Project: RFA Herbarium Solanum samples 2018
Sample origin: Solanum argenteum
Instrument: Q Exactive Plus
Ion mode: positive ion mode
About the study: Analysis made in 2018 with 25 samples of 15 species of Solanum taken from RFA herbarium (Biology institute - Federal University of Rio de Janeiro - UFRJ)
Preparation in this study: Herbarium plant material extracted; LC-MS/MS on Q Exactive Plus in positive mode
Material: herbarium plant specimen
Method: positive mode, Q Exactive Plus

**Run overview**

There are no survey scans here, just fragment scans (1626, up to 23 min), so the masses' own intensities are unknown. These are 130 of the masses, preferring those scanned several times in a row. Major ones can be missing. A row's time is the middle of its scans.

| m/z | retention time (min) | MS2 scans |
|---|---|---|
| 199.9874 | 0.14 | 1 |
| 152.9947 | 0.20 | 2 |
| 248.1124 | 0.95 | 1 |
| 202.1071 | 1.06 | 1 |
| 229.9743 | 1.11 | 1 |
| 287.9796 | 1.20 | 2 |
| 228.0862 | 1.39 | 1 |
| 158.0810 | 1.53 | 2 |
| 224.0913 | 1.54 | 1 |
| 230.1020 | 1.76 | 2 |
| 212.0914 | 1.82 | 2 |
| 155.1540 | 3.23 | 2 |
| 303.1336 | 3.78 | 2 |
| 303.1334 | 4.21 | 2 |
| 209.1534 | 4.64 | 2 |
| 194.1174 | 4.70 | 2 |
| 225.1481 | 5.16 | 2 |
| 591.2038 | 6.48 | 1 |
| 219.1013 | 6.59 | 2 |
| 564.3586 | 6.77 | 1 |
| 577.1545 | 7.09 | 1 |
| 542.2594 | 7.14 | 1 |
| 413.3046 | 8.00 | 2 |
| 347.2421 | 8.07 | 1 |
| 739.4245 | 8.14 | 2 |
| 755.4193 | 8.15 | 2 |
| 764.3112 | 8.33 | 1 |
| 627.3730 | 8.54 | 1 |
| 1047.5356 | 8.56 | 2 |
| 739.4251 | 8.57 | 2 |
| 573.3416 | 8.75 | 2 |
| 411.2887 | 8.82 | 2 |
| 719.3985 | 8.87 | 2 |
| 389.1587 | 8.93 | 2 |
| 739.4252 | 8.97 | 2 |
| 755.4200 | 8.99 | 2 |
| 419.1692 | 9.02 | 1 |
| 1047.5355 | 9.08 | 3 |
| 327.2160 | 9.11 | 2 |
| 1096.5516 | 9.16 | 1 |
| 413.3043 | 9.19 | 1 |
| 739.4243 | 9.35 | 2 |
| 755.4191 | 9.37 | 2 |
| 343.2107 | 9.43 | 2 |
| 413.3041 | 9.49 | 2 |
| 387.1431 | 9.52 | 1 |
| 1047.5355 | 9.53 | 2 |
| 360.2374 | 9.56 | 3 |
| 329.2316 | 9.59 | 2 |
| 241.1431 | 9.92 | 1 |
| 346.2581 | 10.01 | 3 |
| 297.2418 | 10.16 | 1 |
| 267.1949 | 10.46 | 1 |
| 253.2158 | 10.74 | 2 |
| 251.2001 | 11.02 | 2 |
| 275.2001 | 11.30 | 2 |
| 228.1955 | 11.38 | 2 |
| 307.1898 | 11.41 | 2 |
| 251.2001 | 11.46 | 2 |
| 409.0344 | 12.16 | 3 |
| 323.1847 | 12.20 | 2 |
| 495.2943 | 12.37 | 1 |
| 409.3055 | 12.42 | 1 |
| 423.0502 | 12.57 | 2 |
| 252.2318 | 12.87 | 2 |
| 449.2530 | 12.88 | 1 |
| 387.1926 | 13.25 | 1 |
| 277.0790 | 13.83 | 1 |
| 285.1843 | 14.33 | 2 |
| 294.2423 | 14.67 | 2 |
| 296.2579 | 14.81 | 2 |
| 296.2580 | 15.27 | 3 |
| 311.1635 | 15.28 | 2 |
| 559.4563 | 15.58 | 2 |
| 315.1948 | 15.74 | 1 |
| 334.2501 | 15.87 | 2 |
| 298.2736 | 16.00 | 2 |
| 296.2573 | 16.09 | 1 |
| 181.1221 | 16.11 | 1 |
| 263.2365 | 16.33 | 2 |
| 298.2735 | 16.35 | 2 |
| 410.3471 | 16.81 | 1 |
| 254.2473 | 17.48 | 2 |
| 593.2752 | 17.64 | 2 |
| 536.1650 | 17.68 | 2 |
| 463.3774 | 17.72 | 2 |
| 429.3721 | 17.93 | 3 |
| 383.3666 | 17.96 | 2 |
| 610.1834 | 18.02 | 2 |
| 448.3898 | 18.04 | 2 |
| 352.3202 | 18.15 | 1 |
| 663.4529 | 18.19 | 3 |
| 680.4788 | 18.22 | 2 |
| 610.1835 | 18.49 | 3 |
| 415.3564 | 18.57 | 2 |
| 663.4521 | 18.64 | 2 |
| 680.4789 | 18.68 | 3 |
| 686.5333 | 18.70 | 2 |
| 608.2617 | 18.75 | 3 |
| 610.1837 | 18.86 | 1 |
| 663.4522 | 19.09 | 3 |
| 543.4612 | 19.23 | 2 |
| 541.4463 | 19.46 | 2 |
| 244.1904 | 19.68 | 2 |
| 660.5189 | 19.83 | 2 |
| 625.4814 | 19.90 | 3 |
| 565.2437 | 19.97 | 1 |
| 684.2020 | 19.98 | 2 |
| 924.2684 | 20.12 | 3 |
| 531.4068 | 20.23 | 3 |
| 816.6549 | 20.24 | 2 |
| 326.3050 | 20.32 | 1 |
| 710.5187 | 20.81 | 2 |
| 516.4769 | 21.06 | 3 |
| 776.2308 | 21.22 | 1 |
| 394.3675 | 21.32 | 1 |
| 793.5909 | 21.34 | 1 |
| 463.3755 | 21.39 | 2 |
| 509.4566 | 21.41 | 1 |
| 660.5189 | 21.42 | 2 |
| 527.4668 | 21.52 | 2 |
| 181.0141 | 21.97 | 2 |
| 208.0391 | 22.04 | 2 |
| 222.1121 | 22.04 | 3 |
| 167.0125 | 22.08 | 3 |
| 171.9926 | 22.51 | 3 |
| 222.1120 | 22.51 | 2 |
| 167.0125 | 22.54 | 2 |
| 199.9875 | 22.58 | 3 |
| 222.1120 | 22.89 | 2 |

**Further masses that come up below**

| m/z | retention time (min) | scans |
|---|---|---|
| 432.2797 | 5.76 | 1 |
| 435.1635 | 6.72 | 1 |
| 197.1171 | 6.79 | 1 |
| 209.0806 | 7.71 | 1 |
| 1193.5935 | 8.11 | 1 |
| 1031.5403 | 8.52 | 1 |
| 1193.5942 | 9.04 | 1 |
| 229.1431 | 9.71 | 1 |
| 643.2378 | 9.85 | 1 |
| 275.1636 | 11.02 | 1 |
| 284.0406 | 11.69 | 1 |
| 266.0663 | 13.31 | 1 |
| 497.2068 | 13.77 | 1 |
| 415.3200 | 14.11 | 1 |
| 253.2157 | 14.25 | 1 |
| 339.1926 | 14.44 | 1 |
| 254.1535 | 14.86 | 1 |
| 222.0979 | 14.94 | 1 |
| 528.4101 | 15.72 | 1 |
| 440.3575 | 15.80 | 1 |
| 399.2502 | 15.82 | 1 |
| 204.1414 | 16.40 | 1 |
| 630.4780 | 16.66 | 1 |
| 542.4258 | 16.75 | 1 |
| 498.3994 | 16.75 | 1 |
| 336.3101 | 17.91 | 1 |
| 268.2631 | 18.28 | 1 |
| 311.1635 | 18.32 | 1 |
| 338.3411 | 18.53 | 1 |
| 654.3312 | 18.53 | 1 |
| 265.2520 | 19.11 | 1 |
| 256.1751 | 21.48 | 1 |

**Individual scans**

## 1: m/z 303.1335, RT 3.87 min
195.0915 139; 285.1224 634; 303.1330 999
Tentatively Aspergillspin B, OCC(O)C(O)CC(O)c1nccc2c1[nH]c1ccccc12 (C16H18N2O4, [M+H]+).
Peaks:
  m/z 303.1330 C16H19N2O4+ (precursor)
  m/z 285.1224 C16H17N2O3+ (H2O lost)
  m/z 195.0915 C13H11N2+
Ranked candidates for C16H18N2O4 [M+H]+:
  53% Aspergillspin B, OCC(O)C(O)CC(O)c1nccc2c1[nH]c1ccccc12
  47% something else

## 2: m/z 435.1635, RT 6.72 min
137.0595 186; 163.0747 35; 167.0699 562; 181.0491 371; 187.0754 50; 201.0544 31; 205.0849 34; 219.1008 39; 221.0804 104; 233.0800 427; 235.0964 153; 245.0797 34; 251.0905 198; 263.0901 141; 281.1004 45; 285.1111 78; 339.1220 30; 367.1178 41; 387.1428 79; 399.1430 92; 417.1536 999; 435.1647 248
[M+H]+ of C22H26O9; a weak lead is Ciwujiatone, COc1cc(C(=O)C2COC(c3cc(OC)c(O)c(OC)c3)C2CO)cc(OC)c1O or something close to it. Class: Furanoid lignans.
Peaks:
  m/z 435.1647 C22H27O9+ (precursor)
  m/z 417.1536 C22H25O8+ (H2O lost)
  m/z 399.1430 C22H23O7+ (2 H2O lost)
  m/z 387.1428 C21H23O7+ (CH4O2 lost)
  m/z 367.1178 C21H19O6+
  m/z 285.1111 C17H17O4+
  m/z 251.0905 C13H15O5+
  m/z 235.0964 C13H15O4+
  m/z 233.0800 C13H13O4+
  m/z 221.0804 C12H13O4+
  m/z 187.0754 C12H11O2+
  m/z 181.0491 C9H9O4+
  m/z 167.0699 C9H11O3+
  m/z 137.0595 C8H9O2+
Ranked candidates for C22H26O9 [M+H]+:
  26% Ciwujiatone, COc1cc(C(=O)C2COC(c3cc(OC)c(O)c(OC)c3)C2CO)cc(OC)c1O
  3% COc1cc(C2OCC3C2COC3(O)c2cc(OC)c(O)c(OC)c2)cc(OC)c1O (in silico)
  71% something else

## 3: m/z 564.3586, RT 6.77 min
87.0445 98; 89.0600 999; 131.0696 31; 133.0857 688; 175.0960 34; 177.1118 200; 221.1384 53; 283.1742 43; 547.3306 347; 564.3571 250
[M+NH4]+ of dodecaethylene glycol (C24H50O13); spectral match. OCCOCCOCCOCCOCCOCCOCCOCCOCCOCCOCCOCCO. Class: Organic oxygen compounds > Organooxygen compounds.
Peaks:
  m/z 564.3571 C24H54NO13+ (precursor)
  m/z 547.3306 C24H51O13+ (NH3 lost)
  m/z 221.1384 C10H21O5+
  m/z 177.1118 C8H17O4+
  m/z 175.0960 C8H15O4+
  m/z 133.0857 C6H13O3+
  m/z 131.0696 C6H11O3+
  m/z 89.0600 C4H9O2+
  m/z 87.0445 C4H7O2+

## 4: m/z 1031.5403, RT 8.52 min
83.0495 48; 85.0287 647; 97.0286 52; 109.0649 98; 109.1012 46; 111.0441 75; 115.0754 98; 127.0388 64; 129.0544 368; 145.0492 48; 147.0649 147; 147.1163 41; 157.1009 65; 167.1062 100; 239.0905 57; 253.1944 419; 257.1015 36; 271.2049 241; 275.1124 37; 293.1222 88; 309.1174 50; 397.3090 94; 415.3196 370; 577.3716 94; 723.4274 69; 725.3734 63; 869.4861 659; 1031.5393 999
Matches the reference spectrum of Protodioscin. Formula C51H84O22, ion [M+H-H2O]+, structure CC(CCC1(O)OC2CC3C4CC=C5CC(OC6OC(CO)C(OC7OC(C)C(O)C(O)C7O)C(O)C6OC6OC(C)C(O)C(O)C6O)CCC5(C)C4CCC3(C)C2C1C)COC1OC(CO)C(O)C(O)C1O. Isomers are not excluded. Belongs to Lipids and lipid-like molecules / Steroids and steroid derivatives.
Peaks:
  m/z 1031.5393 C51H83O21+ (precursor)
  m/z 869.4861 C45H73O16+
  m/z 415.3196 C27H43O3+
  m/z 397.3090 C27H41O2+
  m/z 309.1174 C12H21O9+
  m/z 293.1222 C12H21O8+
  m/z 275.1124 C12H19O7+
  m/z 271.2049 C19H27O+
  m/z 257.1015 C12H17O6+
  m/z 253.1944 C19H25+
  m/z 239.0905 C12H15O5+
  m/z 167.1062 C10H15O2+
  m/z 157.1009 C12H13+
  m/z 147.1163 C11H15+
  m/z 147.0649 C6H11O4+
  m/z 145.0492 C6H9O4+
  m/z 129.0544 C6H9O3+
  m/z 127.0388 C6H7O3+
  m/z 115.0754 C6H11O2+
  m/z 111.0441 C6H7O2+
  m/z 109.1012 C8H13+
  m/z 109.0649 C7H9O+
  m/z 97.0286 C5H5O2+
  m/z 85.0287 C4H5O2+
  m/z 83.0495 C5H7O+

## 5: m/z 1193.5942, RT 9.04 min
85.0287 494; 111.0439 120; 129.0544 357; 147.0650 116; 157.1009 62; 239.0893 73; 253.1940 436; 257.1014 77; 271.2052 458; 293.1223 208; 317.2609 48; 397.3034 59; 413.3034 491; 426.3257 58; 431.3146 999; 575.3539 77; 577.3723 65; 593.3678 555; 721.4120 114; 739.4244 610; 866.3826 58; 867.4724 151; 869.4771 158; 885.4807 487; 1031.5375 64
[M+H]+ of C57H92O26; a weak lead is CC1OC(OC2C(C)OC(OC3C(CO)OC(OC4CCC5(C)C(=CCC6C5CCC5(C)C6CC6OC7(CCC(C)(COC8OC(CO)C(O)C(O)C8O)O7)C(C)C65)C4)C(OC4OC(C)C(O)C(O)C4O)C3O)C(O)C2O)C(O)C(O)C1O or something close to it. Class: Steroids and steroid derivatives.
Peaks:
  m/z 885.4807 C45H73O17+
  m/z 867.4724 C45H71O16+
  m/z 739.4244 C39H63O13+
  m/z 431.3146 C27H43O4+
  m/z 413.3034 C27H41O3+
  m/z 293.1223 C12H21O8+
  m/z 271.2052 C19H27O+
  m/z 257.1014 C12H17O6+
  m/z 253.1940 C19H25+
  m/z 157.1009 C12H13+
  m/z 147.0650 C6H11O4+
  m/z 129.0544 C6H9O3+
  m/z 111.0439 C6H7O2+
  m/z 85.0287 C4H5O2+
Ranked candidates for C57H92O26 [M+H]+:
  28% CC1OC(OC2C(C)OC(OC3C(CO)OC(OC4CCC5(C)C(=CCC6C5CCC5(C)C6CC6OC7(CCC(C)(COC8OC(CO)C(O)C(O)C8O)O7)C(C)C65)C4)C(OC4OC(C)C(O)C(O)C4O)C3O)C(O)C2O)C(O)C(O)C1O
  3% C=C(CCC1OC2CC3C4CC=C5CC(OC6OC(CO)C(OC7OC(C)C(OC8OC(C)C(O)C(O)C8O)C(O)C7O)C(O)C6OC6OC(C)C(O)C(O)C6O)CCC5(C)C4CCC3(C)C2(O)C1C)COC1OC(CO)C(O)C(O)C1O
  69% something else

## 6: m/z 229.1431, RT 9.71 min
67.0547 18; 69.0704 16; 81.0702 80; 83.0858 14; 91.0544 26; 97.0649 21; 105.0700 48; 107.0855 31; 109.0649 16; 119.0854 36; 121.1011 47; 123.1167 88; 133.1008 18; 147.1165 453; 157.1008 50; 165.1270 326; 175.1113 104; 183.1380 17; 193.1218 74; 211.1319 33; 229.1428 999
[M+H]+ of C12H20O4. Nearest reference: FA 12:2;O2; the fit is partial. Only the carbons, unsaturation and extra oxygens of the chain are known. Class: fatty acid.
Peaks:
  m/z 229.1428 C12H21O4+ (precursor)
  m/z 193.1218 C12H17O2+ (2 H2O lost)
  m/z 183.1380 C11H19O2+ (CH2O2 lost)
  m/z 175.1113 C12H15O+ (3 H2O lost)
  m/z 165.1270 C11H17O+ (CH2O2 + H2O lost)
  m/z 157.1008 C12H13+
  m/z 147.1165 C11H15+
  m/z 133.1008 C10H13+
  m/z 123.1167 C9H15+
  m/z 121.1011 C9H13+
  m/z 119.0854 C9H11+
  m/z 109.0649 C7H9O+
  m/z 107.0855 C8H11+
  m/z 105.0700 C8H9+
  m/z 97.0649 C6H9O+
  m/z 91.0544 C7H7+
  m/z 83.0858 C6H11+
  m/z 81.0702 C6H9+
  m/z 69.0704 C5H9+
  m/z 67.0547 C5H7+

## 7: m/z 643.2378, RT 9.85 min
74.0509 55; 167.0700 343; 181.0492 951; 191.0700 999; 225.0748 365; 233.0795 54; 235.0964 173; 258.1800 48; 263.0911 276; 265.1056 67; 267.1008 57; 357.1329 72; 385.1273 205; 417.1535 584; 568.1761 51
[M+H]+ of C33H38O13. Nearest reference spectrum HDPP-syringaresinol, COc1cc(C(=O)C(CO)Oc2c(OC)cc(C3OCC4C(c5cc(OC)c(O)c(OC)c5)OCC34)cc2OC)cc(OC)c1O; the fit is partial, so an isomer is as likely.
Peaks:
  m/z 417.1535 C22H25O8+
  m/z 385.1273 C21H21O7+
  m/z 357.1329 C20H21O6+
  m/z 267.1008 C17H15O3+
  m/z 263.0911 C14H15O5+
  m/z 235.0964 C13H15O4+
  m/z 225.0748 C11H13O5+
  m/z 191.0700 C11H11O3+
  m/z 181.0492 C9H9O4+
  m/z 167.0700 C9H11O3+

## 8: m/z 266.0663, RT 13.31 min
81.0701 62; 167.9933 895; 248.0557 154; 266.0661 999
Tentatively 2-(1,3-benzothiazol-2-ylsulfanyl)cyclohexan-1-ol, OC1CCCCC1Sc1nc2ccccc2s1 (C13H15NOS2, [M+H]+). Class: Benzothiazoles.
Peaks:
  m/z 266.0661 C13H16NOS2+ (precursor)
  m/z 248.0557 C13H14NS2+ (H2O lost)
  m/z 167.9933 C7H6NS2+ (C6H10O lost)
  m/z 81.0701 C6H9+
Ranked candidates for C13H15NOS2 [M+H]+:
  69% 2-(1,3-benzothiazol-2-ylsulfanyl)cyclohexan-1-ol, OC1CCCCC1Sc1nc2ccccc2s1
  31% something else

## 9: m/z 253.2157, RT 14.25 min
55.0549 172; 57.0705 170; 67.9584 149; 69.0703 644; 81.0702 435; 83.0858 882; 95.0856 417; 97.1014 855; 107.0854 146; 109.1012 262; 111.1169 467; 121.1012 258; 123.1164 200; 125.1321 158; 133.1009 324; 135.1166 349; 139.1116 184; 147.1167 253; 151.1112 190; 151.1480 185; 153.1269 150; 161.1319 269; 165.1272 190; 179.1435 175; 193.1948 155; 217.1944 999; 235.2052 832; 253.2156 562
A weak lead: FA 16:1;O, C16H30O3, [M+H-H2O]+.
Peaks:
  m/z 253.2156 C16H29O2+ (precursor)
  m/z 235.2052 C16H27O+ (H2O lost)
  m/z 217.1944 C16H25+ (2 H2O lost)
  m/z 193.1948 C14H25+ (C2H4O2 lost)
  m/z 179.1435 C12H19O+ (C4H10O lost)
  m/z 165.1272 C11H17O+ (C5H12O lost)
  m/z 153.1269 C10H17O+
  m/z 151.1480 C11H19+
  m/z 151.1112 C10H15O+
  m/z 139.1116 C9H15O+
  m/z 135.1166 C10H15+
  m/z 133.1009 C10H13+
  m/z 125.1321 C9H17+
  m/z 123.1164 C9H15+
  m/z 121.1012 C9H13+
  m/z 111.1169 C8H15+
  m/z 109.1012 C8H13+
  m/z 107.0854 C8H11+
  m/z 97.1014 C7H13+
  m/z 95.0856 C7H11+
  m/z 83.0858 C6H11+
  m/z 81.0702 C6H9+
  m/z 69.0703 C5H9+
  m/z 57.0705 C4H9+
  m/z 55.0549 C4H7+

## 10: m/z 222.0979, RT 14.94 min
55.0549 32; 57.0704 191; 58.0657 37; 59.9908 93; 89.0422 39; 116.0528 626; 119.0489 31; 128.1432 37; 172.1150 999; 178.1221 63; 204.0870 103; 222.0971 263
Tentatively hydroxy N,N-dibutylcarbamodithioate, CCCCN(CCCC)C(=S)SO (C9H19NOS2, [M+H]+). Class: Organonitrogen compounds.
Peaks:
  m/z 222.0971 C9H20NOS2+ (precursor)
  m/z 204.0870 C9H18NS2+ (H2O lost)
  m/z 172.1150 C9H18NS+ (H2OS lost)
  m/z 116.0528 C5H10NS+
  m/z 59.9908 CH2NS+
  m/z 57.0704 C4H9+
Ranked candidates for C9H19NOS2 [M+H]+:
  60% hydroxy N,N-dibutylcarbamodithioate, CCCCN(CCCC)C(=S)SO
  40% something else

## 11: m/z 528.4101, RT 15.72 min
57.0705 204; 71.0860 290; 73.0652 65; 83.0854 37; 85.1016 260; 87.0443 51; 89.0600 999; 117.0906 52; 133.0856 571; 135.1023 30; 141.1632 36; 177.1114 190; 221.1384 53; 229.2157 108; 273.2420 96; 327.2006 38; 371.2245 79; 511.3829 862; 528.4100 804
[M+NH4]+ of C26H54O9; probably CCCCCCCCCCOCCOCCOCCOCCOCCOCCOCCOCCO or a near isomer. Class: Organooxygen compounds.
Peaks:
  m/z 528.4100 C26H58NO9+ (precursor)
  m/z 511.3829 C26H55O9+ (NH3 lost)
  m/z 273.2420 C16H33O3+
  m/z 229.2157 C14H29O2+
  m/z 221.1384 C10H21O5+
  m/z 177.1114 C8H17O4+
  m/z 133.0856 C6H13O3+
  m/z 117.0906 C6H13O2+
  m/z 89.0600 C4H9O2+
  m/z 87.0443 C4H7O2+
  m/z 85.1016 C6H13+
  m/z 73.0652 C4H9O+
  m/z 71.0860 C5H11+
  m/z 57.0705 C4H9+

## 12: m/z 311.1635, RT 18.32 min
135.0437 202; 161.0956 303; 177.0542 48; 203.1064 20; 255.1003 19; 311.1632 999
[M+H]+, C20H22O3, COc1ccc(C(=O)CC(=O)c2ccc(C(C)(C)C)cc2)cc1, Avobenzone [level 2]. Compound class: Phenylpropanoids and polyketides / Linear 1,3-diarylpropanoids.
Peaks:
  m/z 311.1632 C20H23O3+ (precursor)
  m/z 255.1003 C16H15O3+ (C4H8 lost)
  m/z 203.1064 C13H15O2+
  m/z 177.0542 C10H9O3+
  m/z 161.0956 C11H13O+
  m/z 135.0437 C8H7O2+ methylenedioxybenzyl or methoxybenzoyl

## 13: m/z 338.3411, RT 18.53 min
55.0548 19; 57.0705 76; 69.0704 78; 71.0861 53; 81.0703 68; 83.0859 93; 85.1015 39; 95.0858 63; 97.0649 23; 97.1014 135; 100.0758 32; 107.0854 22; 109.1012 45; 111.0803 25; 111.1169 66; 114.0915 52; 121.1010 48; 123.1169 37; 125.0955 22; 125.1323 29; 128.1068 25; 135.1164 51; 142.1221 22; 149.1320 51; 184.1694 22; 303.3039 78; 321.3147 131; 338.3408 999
A weak lead: FA 22:1 amide, C22H43NO, [M+H]+.
Peaks:
  m/z 338.3408 C22H44NO+ (precursor)
  m/z 321.3147 C22H41O+ (NH3 lost)
  m/z 303.3039 C22H39+ (H2O + NH3 lost)
  m/z 184.1694 C11H22NO+
  m/z 149.1320 C11H17+
  m/z 142.1221 C8H16NO+
  m/z 135.1164 C10H15+
  m/z 128.1068 C7H14NO+
  m/z 125.1323 C9H17+
  m/z 125.0955 C8H13O+
  m/z 123.1169 C9H15+
  m/z 121.1010 C9H13+
  m/z 114.0915 C6H12NO+
  m/z 111.1169 C8H15+
  m/z 111.0803 C7H11O+
  m/z 109.1012 C8H13+
  m/z 107.0854 C8H11+
  m/z 100.0758 C5H10NO+
  m/z 97.1014 C7H13+
  m/z 97.0649 C6H9O+
  m/z 95.0858 C7H11+
  m/z 85.1015 C6H13+
  m/z 83.0859 C6H11+
  m/z 81.0703 C6H9+
  m/z 71.0861 C5H11+
  m/z 69.0704 C5H9+
  m/z 57.0705 C4H9+
  m/z 55.0548 C4H7+

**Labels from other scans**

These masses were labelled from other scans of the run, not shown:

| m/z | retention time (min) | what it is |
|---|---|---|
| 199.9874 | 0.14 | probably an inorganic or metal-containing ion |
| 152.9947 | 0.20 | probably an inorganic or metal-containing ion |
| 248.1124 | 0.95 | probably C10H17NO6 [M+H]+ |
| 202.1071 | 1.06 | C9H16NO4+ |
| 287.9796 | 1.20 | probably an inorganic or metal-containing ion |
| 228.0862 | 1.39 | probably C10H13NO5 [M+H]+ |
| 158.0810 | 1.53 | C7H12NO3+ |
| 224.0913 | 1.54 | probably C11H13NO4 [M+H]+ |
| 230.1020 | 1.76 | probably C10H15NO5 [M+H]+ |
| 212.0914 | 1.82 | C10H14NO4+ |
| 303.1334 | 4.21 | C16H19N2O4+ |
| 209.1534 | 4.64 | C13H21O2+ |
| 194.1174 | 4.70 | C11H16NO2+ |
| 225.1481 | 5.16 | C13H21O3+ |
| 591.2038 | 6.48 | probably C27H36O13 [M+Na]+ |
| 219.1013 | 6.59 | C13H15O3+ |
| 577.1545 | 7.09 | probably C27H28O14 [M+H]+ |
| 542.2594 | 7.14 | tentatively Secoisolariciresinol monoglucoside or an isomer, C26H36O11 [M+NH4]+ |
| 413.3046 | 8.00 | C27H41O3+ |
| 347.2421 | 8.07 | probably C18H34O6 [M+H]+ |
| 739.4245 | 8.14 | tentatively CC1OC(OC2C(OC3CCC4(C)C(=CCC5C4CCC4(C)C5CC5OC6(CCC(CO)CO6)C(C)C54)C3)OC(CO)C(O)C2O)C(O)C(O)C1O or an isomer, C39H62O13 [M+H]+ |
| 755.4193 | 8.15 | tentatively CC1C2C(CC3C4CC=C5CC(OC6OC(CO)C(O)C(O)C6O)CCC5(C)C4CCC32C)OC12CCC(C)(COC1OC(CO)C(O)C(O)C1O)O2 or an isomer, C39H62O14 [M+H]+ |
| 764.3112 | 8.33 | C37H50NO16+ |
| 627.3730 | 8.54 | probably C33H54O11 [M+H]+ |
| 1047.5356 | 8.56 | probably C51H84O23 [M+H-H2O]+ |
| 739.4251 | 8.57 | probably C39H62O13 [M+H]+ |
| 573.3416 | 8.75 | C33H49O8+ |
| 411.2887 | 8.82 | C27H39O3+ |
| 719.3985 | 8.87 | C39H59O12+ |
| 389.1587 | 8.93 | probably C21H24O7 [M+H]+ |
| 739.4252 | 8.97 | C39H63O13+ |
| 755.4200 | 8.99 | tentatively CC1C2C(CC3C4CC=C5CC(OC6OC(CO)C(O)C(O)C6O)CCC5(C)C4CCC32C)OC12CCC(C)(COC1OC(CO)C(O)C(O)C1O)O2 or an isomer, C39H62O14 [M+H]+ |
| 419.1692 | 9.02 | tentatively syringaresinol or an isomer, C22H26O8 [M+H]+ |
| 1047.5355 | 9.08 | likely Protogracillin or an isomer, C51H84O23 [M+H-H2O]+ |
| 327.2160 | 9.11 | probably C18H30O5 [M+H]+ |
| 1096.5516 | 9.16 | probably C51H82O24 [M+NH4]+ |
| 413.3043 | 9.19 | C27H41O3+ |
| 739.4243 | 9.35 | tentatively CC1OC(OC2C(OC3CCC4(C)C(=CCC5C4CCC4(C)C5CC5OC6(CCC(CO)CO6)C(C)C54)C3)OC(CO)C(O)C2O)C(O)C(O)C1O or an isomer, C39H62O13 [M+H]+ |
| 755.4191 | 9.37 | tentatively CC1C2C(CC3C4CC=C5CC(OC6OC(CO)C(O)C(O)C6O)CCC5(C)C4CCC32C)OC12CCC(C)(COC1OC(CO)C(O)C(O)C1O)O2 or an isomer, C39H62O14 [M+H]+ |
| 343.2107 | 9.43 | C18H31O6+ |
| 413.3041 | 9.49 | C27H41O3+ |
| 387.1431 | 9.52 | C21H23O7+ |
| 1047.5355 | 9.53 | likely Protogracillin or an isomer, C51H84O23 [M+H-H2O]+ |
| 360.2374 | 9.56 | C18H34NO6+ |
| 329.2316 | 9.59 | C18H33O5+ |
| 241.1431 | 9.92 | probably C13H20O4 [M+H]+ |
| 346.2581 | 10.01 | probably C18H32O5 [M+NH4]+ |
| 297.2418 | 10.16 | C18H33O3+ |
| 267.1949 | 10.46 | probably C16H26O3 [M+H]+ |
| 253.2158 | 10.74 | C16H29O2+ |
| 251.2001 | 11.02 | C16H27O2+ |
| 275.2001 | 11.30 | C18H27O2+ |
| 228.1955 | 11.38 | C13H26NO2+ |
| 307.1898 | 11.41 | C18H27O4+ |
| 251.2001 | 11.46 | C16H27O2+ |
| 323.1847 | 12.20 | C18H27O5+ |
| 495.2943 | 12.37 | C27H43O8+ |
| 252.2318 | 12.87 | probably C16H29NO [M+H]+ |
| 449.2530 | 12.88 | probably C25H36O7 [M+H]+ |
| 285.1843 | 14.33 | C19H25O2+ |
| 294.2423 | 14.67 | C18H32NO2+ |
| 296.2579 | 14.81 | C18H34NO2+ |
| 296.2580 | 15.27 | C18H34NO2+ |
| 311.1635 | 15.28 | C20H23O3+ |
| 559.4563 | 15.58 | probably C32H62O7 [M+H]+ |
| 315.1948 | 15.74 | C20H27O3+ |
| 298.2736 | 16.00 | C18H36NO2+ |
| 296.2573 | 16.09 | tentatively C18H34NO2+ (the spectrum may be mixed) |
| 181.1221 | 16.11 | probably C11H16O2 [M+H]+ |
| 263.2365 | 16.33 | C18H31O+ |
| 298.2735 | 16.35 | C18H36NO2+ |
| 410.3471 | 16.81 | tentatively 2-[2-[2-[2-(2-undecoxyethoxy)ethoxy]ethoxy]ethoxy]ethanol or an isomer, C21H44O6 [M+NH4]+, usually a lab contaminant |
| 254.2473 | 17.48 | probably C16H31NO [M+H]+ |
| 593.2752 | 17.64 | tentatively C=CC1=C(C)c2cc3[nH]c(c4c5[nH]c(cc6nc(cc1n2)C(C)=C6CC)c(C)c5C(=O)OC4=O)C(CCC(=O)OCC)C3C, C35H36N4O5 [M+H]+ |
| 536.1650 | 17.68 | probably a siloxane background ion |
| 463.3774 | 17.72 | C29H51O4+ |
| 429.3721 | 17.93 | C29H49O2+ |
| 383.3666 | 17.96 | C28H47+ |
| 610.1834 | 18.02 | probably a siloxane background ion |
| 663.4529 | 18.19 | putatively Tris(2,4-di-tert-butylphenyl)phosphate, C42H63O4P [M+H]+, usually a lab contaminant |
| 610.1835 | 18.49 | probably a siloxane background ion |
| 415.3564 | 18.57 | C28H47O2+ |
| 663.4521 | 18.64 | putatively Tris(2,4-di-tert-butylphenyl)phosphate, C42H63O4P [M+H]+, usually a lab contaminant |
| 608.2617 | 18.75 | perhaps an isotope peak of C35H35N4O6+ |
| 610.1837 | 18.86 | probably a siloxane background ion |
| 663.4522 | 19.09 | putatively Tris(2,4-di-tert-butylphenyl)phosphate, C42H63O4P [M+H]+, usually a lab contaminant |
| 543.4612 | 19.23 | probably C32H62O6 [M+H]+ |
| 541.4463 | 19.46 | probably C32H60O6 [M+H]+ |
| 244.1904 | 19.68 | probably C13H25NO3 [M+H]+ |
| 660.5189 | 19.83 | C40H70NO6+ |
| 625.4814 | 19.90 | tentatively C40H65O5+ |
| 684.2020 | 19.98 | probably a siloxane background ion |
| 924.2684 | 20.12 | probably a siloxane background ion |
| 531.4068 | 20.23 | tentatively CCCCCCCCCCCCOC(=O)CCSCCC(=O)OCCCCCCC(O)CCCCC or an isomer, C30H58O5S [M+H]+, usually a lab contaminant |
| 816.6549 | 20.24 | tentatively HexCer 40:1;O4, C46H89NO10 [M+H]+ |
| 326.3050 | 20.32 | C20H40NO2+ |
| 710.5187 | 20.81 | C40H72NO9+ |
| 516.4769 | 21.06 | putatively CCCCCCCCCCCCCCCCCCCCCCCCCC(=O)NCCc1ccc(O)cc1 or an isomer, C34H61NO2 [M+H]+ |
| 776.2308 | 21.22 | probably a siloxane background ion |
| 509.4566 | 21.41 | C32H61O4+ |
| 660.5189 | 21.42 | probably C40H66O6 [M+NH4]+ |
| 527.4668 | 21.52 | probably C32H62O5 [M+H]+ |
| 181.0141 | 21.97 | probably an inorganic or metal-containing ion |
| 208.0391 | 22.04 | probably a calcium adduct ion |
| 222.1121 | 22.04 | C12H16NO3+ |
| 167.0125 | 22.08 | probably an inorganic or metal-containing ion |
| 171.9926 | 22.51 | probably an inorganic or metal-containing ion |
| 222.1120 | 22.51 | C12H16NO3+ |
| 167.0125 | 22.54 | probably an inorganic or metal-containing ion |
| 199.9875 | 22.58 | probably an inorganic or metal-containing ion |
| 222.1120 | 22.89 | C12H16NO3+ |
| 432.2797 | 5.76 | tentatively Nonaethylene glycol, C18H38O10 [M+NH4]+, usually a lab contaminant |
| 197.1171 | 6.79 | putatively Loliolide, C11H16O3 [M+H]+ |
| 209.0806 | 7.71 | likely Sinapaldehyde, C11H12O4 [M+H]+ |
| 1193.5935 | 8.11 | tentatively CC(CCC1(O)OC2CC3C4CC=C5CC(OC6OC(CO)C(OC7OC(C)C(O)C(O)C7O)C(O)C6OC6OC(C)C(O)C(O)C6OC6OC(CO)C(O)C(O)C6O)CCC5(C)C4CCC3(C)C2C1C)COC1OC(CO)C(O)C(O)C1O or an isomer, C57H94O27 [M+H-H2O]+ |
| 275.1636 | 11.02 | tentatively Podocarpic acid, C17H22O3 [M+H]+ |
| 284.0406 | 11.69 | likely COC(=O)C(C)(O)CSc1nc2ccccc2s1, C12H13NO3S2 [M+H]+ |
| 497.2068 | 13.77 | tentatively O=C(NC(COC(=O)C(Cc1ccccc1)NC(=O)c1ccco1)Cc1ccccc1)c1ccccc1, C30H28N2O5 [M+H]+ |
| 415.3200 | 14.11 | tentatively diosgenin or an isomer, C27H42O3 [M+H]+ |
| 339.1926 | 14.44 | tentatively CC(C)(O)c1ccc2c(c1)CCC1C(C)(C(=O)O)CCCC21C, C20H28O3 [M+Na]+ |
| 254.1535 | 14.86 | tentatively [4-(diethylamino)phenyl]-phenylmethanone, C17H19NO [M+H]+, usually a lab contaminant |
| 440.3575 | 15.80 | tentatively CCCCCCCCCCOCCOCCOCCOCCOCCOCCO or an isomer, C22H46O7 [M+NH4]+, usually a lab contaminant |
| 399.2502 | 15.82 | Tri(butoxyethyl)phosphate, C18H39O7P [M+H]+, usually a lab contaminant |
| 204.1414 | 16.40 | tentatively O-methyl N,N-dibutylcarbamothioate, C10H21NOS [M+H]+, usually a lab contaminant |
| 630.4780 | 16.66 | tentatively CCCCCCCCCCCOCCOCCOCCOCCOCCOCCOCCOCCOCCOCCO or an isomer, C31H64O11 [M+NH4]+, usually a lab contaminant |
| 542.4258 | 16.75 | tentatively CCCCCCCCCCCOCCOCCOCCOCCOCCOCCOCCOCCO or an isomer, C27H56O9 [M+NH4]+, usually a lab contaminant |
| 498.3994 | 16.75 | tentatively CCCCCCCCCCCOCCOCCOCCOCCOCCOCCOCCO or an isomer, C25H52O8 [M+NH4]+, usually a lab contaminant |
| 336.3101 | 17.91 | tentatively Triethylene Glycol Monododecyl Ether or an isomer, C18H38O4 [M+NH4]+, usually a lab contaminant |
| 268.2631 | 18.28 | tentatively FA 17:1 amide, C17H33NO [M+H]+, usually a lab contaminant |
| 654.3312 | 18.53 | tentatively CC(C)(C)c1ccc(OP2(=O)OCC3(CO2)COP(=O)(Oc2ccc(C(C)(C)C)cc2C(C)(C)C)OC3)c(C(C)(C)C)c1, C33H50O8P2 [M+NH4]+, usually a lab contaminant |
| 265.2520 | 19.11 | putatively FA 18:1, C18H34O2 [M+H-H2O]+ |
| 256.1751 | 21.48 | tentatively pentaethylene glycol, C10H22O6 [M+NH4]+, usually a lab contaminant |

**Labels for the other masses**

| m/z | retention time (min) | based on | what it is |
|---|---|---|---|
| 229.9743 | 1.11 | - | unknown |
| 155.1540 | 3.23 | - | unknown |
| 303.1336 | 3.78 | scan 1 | tentatively Aspergillspin B, C16H18N2O4 [M+H]+ |
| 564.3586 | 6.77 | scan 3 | putatively dodecaethylene glycol, C24H50O13 [M+NH4]+, usually a lab contaminant |
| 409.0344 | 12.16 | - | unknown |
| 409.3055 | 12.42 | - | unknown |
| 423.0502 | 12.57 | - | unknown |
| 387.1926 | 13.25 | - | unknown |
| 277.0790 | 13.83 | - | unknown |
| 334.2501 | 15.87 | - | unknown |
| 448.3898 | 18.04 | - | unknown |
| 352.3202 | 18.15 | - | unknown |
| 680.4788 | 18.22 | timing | probably [M+NH4]+ of the molecule that gives 663.4529 (putatively Tris(2,4-di-tert-butylphenyl)phosphate), usually a lab contaminant |
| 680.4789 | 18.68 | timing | probably [M+NH4]+ of the molecule that gives 663.4521 (putatively Tris(2,4-di-tert-butylphenyl)phosphate), usually a lab contaminant |
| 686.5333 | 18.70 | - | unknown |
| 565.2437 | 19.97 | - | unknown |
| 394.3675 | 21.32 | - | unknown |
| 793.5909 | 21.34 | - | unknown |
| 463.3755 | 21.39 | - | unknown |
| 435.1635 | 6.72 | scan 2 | tentatively Ciwujiatone or an isomer, C22H26O9 [M+H]+ |
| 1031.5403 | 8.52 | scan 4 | putatively Protodioscin or an isomer, C51H84O22 [M+H-H2O]+ |
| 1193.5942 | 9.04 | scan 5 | tentatively CC1OC(OC2C(C)OC(OC3C(CO)OC(OC4CCC5(C)C(=CCC6C5CCC5(C)C6CC6OC7(CCC(C)(COC8OC(CO)C(O)C(O)C8O)O7)C(C)C65)C4)C(OC4OC(C)C(O)C(O)C4O)C3O)C(O)C2O)C(O)C(O)C1O or an isomer, C57H92O26 [M+H]+ |
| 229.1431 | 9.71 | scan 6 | tentatively FA 12:2;O2 or an isomer, C12H20O4 [M+H]+ |
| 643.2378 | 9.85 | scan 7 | tentatively HDPP-syringaresinol or an isomer, C33H38O13 [M+H]+ |
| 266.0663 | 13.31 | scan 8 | tentatively 2-(1,3-benzothiazol-2-ylsulfanyl)cyclohexan-1-ol, C13H15NOS2 [M+H]+, usually a lab contaminant |
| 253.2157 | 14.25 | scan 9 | tentatively FA 16:1;O, C16H30O3 [M+H-H2O]+ |
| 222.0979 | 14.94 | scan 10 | tentatively hydroxy N,N-dibutylcarbamodithioate, C9H19NOS2 [M+H]+, usually a lab contaminant |
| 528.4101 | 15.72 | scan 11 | likely CCCCCCCCCCOCCOCCOCCOCCOCCOCCOCCOCCO or an isomer, C26H54O9 [M+NH4]+, usually a lab contaminant |
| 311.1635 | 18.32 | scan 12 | putatively Avobenzone, C20H22O3 [M+H]+ |
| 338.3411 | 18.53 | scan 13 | tentatively FA 22:1 amide, C22H43NO [M+H]+, usually a lab contaminant |

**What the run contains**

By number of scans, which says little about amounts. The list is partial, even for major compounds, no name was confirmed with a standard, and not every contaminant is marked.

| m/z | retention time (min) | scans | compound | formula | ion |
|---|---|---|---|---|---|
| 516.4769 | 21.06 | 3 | putatively CCCCCCCCCCCCCCCCCCCCCCCCCC(=O)NCCc1ccc(O)cc1 or an isomer | C34H61NO2 | [M+H]+ |
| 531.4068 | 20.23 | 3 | tentatively CCCCCCCCCCCCOC(=O)CCSCCC(=O)OCCCCCCC(O)CCCCC or an isomer, usually a lab contaminant | C30H58O5S | [M+H]+ |
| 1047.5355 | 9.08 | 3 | likely Protogracillin or an isomer | C51H84O23 | [M+H-H2O]+ |
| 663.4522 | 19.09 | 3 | putatively Tris(2,4-di-tert-butylphenyl)phosphate, usually a lab contaminant | C42H63O4P | [M+H]+ |
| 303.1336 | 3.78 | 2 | tentatively Aspergillspin B | C16H18N2O4 | [M+H]+ |
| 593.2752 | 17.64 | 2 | tentatively C=CC1=C(C)c2cc3[nH]c(c4c5[nH]c(cc6nc(cc1n2)C(C)=C6CC)c(C)c5C(=O)OC4=O)C(CCC(=O)OCC)C3C | C35H36N4O5 | [M+H]+ |
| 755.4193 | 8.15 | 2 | tentatively CC1C2C(CC3C4CC=C5CC(OC6OC(CO)C(O)C(O)C6O)CCC5(C)C4CCC32C)OC12CCC(C)(COC1OC(CO)C(O)C(O)C1O)O2 or an isomer | C39H62O14 | [M+H]+ |
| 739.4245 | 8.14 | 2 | tentatively CC1OC(OC2C(OC3CCC4(C)C(=CCC5C4CCC4(C)C5CC5OC6(CCC(CO)CO6)C(C)C54)C3)OC(CO)C(O)C2O)C(O)C(O)C1O or an isomer | C39H62O13 | [M+H]+ |
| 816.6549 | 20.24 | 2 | tentatively HexCer 40:1;O4 | C46H89NO10 | [M+H]+ |
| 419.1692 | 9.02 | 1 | tentatively syringaresinol or an isomer | C22H26O8 | [M+H]+ |
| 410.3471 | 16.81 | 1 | tentatively 2-[2-[2-[2-(2-undecoxyethoxy)ethoxy]ethoxy]ethoxy]ethanol or an isomer, usually a lab contaminant | C21H44O6 | [M+NH4]+ |
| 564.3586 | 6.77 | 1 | putatively dodecaethylene glycol, usually a lab contaminant | C24H50O13 | [M+NH4]+ |
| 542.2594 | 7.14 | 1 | tentatively Secoisolariciresinol monoglucoside or an isomer | C26H36O11 | [M+NH4]+ |
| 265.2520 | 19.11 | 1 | putatively FA 18:1 | C18H34O2 | [M+H-H2O]+ |
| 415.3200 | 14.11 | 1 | tentatively diosgenin or an isomer | C27H42O3 | [M+H]+ |
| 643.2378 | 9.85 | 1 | tentatively HDPP-syringaresinol or an isomer | C33H38O13 | [M+H]+ |
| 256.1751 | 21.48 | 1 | tentatively pentaethylene glycol, usually a lab contaminant | C10H22O6 | [M+NH4]+ |
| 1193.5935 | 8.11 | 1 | tentatively CC(CCC1(O)OC2CC3C4CC=C5CC(OC6OC(CO)C(OC7OC(C)C(O)C(O)C7O)C(O)C6OC6OC(C)C(O)C(O)C6OC6OC(CO)C(O)C(O)C6O)CCC5(C)C4CCC3(C)C2C1C)COC1OC(CO)C(O)C(O)C1O or an isomer | C57H94O27 | [M+H-H2O]+ |
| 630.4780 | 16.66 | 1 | tentatively CCCCCCCCCCCOCCOCCOCCOCCOCCOCCOCCOCCOCCOCCO or an isomer, usually a lab contaminant | C31H64O11 | [M+NH4]+ |
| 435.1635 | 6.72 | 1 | tentatively Ciwujiatone or an isomer | C22H26O9 | [M+H]+ |
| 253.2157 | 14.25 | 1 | tentatively FA 16:1;O | C16H30O3 | [M+H-H2O]+ |
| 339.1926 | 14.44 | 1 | tentatively CC(C)(O)c1ccc2c(c1)CCC1C(C)(C(=O)O)CCCC21C | C20H28O3 | [M+Na]+ |
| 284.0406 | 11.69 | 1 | likely COC(=O)C(C)(O)CSc1nc2ccccc2s1 | C12H13NO3S2 | [M+H]+ |
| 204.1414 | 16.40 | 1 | tentatively O-methyl N,N-dibutylcarbamothioate, usually a lab contaminant | C10H21NOS | [M+H]+ |
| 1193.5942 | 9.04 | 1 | tentatively CC1OC(OC2C(C)OC(OC3C(CO)OC(OC4CCC5(C)C(=CCC6C5CCC5(C)C6CC6OC7(CCC(C)(COC8OC(CO)C(O)C(O)C8O)O7)C(C)C65)C4)C(OC4OC(C)C(O)C(O)C4O)C3O)C(O)C2O)C(O)C(O)C1O or an isomer | C57H92O26 | [M+H]+ |
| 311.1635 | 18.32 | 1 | putatively Avobenzone | C20H22O3 | [M+H]+ |
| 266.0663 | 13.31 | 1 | tentatively 2-(1,3-benzothiazol-2-ylsulfanyl)cyclohexan-1-ol, usually a lab contaminant | C13H15NOS2 | [M+H]+ |
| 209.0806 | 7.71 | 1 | likely Sinapaldehyde | C11H12O4 | [M+H]+ |
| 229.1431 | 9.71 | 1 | tentatively FA 12:2;O2 or an isomer | C12H20O4 | [M+H]+ |
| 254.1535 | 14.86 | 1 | tentatively [4-(diethylamino)phenyl]-phenylmethanone, usually a lab contaminant | C17H19NO | [M+H]+ |
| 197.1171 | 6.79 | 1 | putatively Loliolide | C11H16O3 | [M+H]+ |
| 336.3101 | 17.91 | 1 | tentatively Triethylene Glycol Monododecyl Ether or an isomer, usually a lab contaminant | C18H38O4 | [M+NH4]+ |
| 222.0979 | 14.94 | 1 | tentatively hydroxy N,N-dibutylcarbamodithioate, usually a lab contaminant | C9H19NOS2 | [M+H]+ |
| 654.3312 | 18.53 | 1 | tentatively CC(C)(C)c1ccc(OP2(=O)OCC3(CO2)COP(=O)(Oc2ccc(C(C)(C)C)cc2C(C)(C)C)OC3)c(C(C)(C)C)c1, usually a lab contaminant | C33H50O8P2 | [M+NH4]+ |
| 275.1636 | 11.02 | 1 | tentatively Podocarpic acid | C17H22O3 | [M+H]+ |
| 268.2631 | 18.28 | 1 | tentatively FA 17:1 amide, usually a lab contaminant | C17H33NO | [M+H]+ |
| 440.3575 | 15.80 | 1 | tentatively CCCCCCCCCCOCCOCCOCCOCCOCCOCCO or an isomer, usually a lab contaminant | C22H46O7 | [M+NH4]+ |
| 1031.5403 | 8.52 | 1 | putatively Protodioscin or an isomer | C51H84O22 | [M+H-H2O]+ |
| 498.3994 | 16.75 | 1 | tentatively CCCCCCCCCCCOCCOCCOCCOCCOCCOCCOCCO or an isomer, usually a lab contaminant | C25H52O8 | [M+NH4]+ |
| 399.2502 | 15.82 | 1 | Tri(butoxyethyl)phosphate, usually a lab contaminant | C18H39O7P | [M+H]+ |
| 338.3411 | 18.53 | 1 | tentatively FA 22:1 amide, usually a lab contaminant | C22H43NO | [M+H]+ |
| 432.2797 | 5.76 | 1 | tentatively Nonaethylene glycol, usually a lab contaminant | C18H38O10 | [M+NH4]+ |
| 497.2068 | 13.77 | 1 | tentatively O=C(NC(COC(=O)C(Cc1ccccc1)NC(=O)c1ccco1)Cc1ccccc1)c1ccccc1 | C30H28N2O5 | [M+H]+ |
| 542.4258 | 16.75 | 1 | tentatively CCCCCCCCCCCOCCOCCOCCOCCOCCOCCOCCOCCO or an isomer, usually a lab contaminant | C27H56O9 | [M+NH4]+ |
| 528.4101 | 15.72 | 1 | likely CCCCCCCCCCOCCOCCOCCOCCOCCOCCOCCOCCO or an isomer, usually a lab contaminant | C26H54O9 | [M+NH4]+ |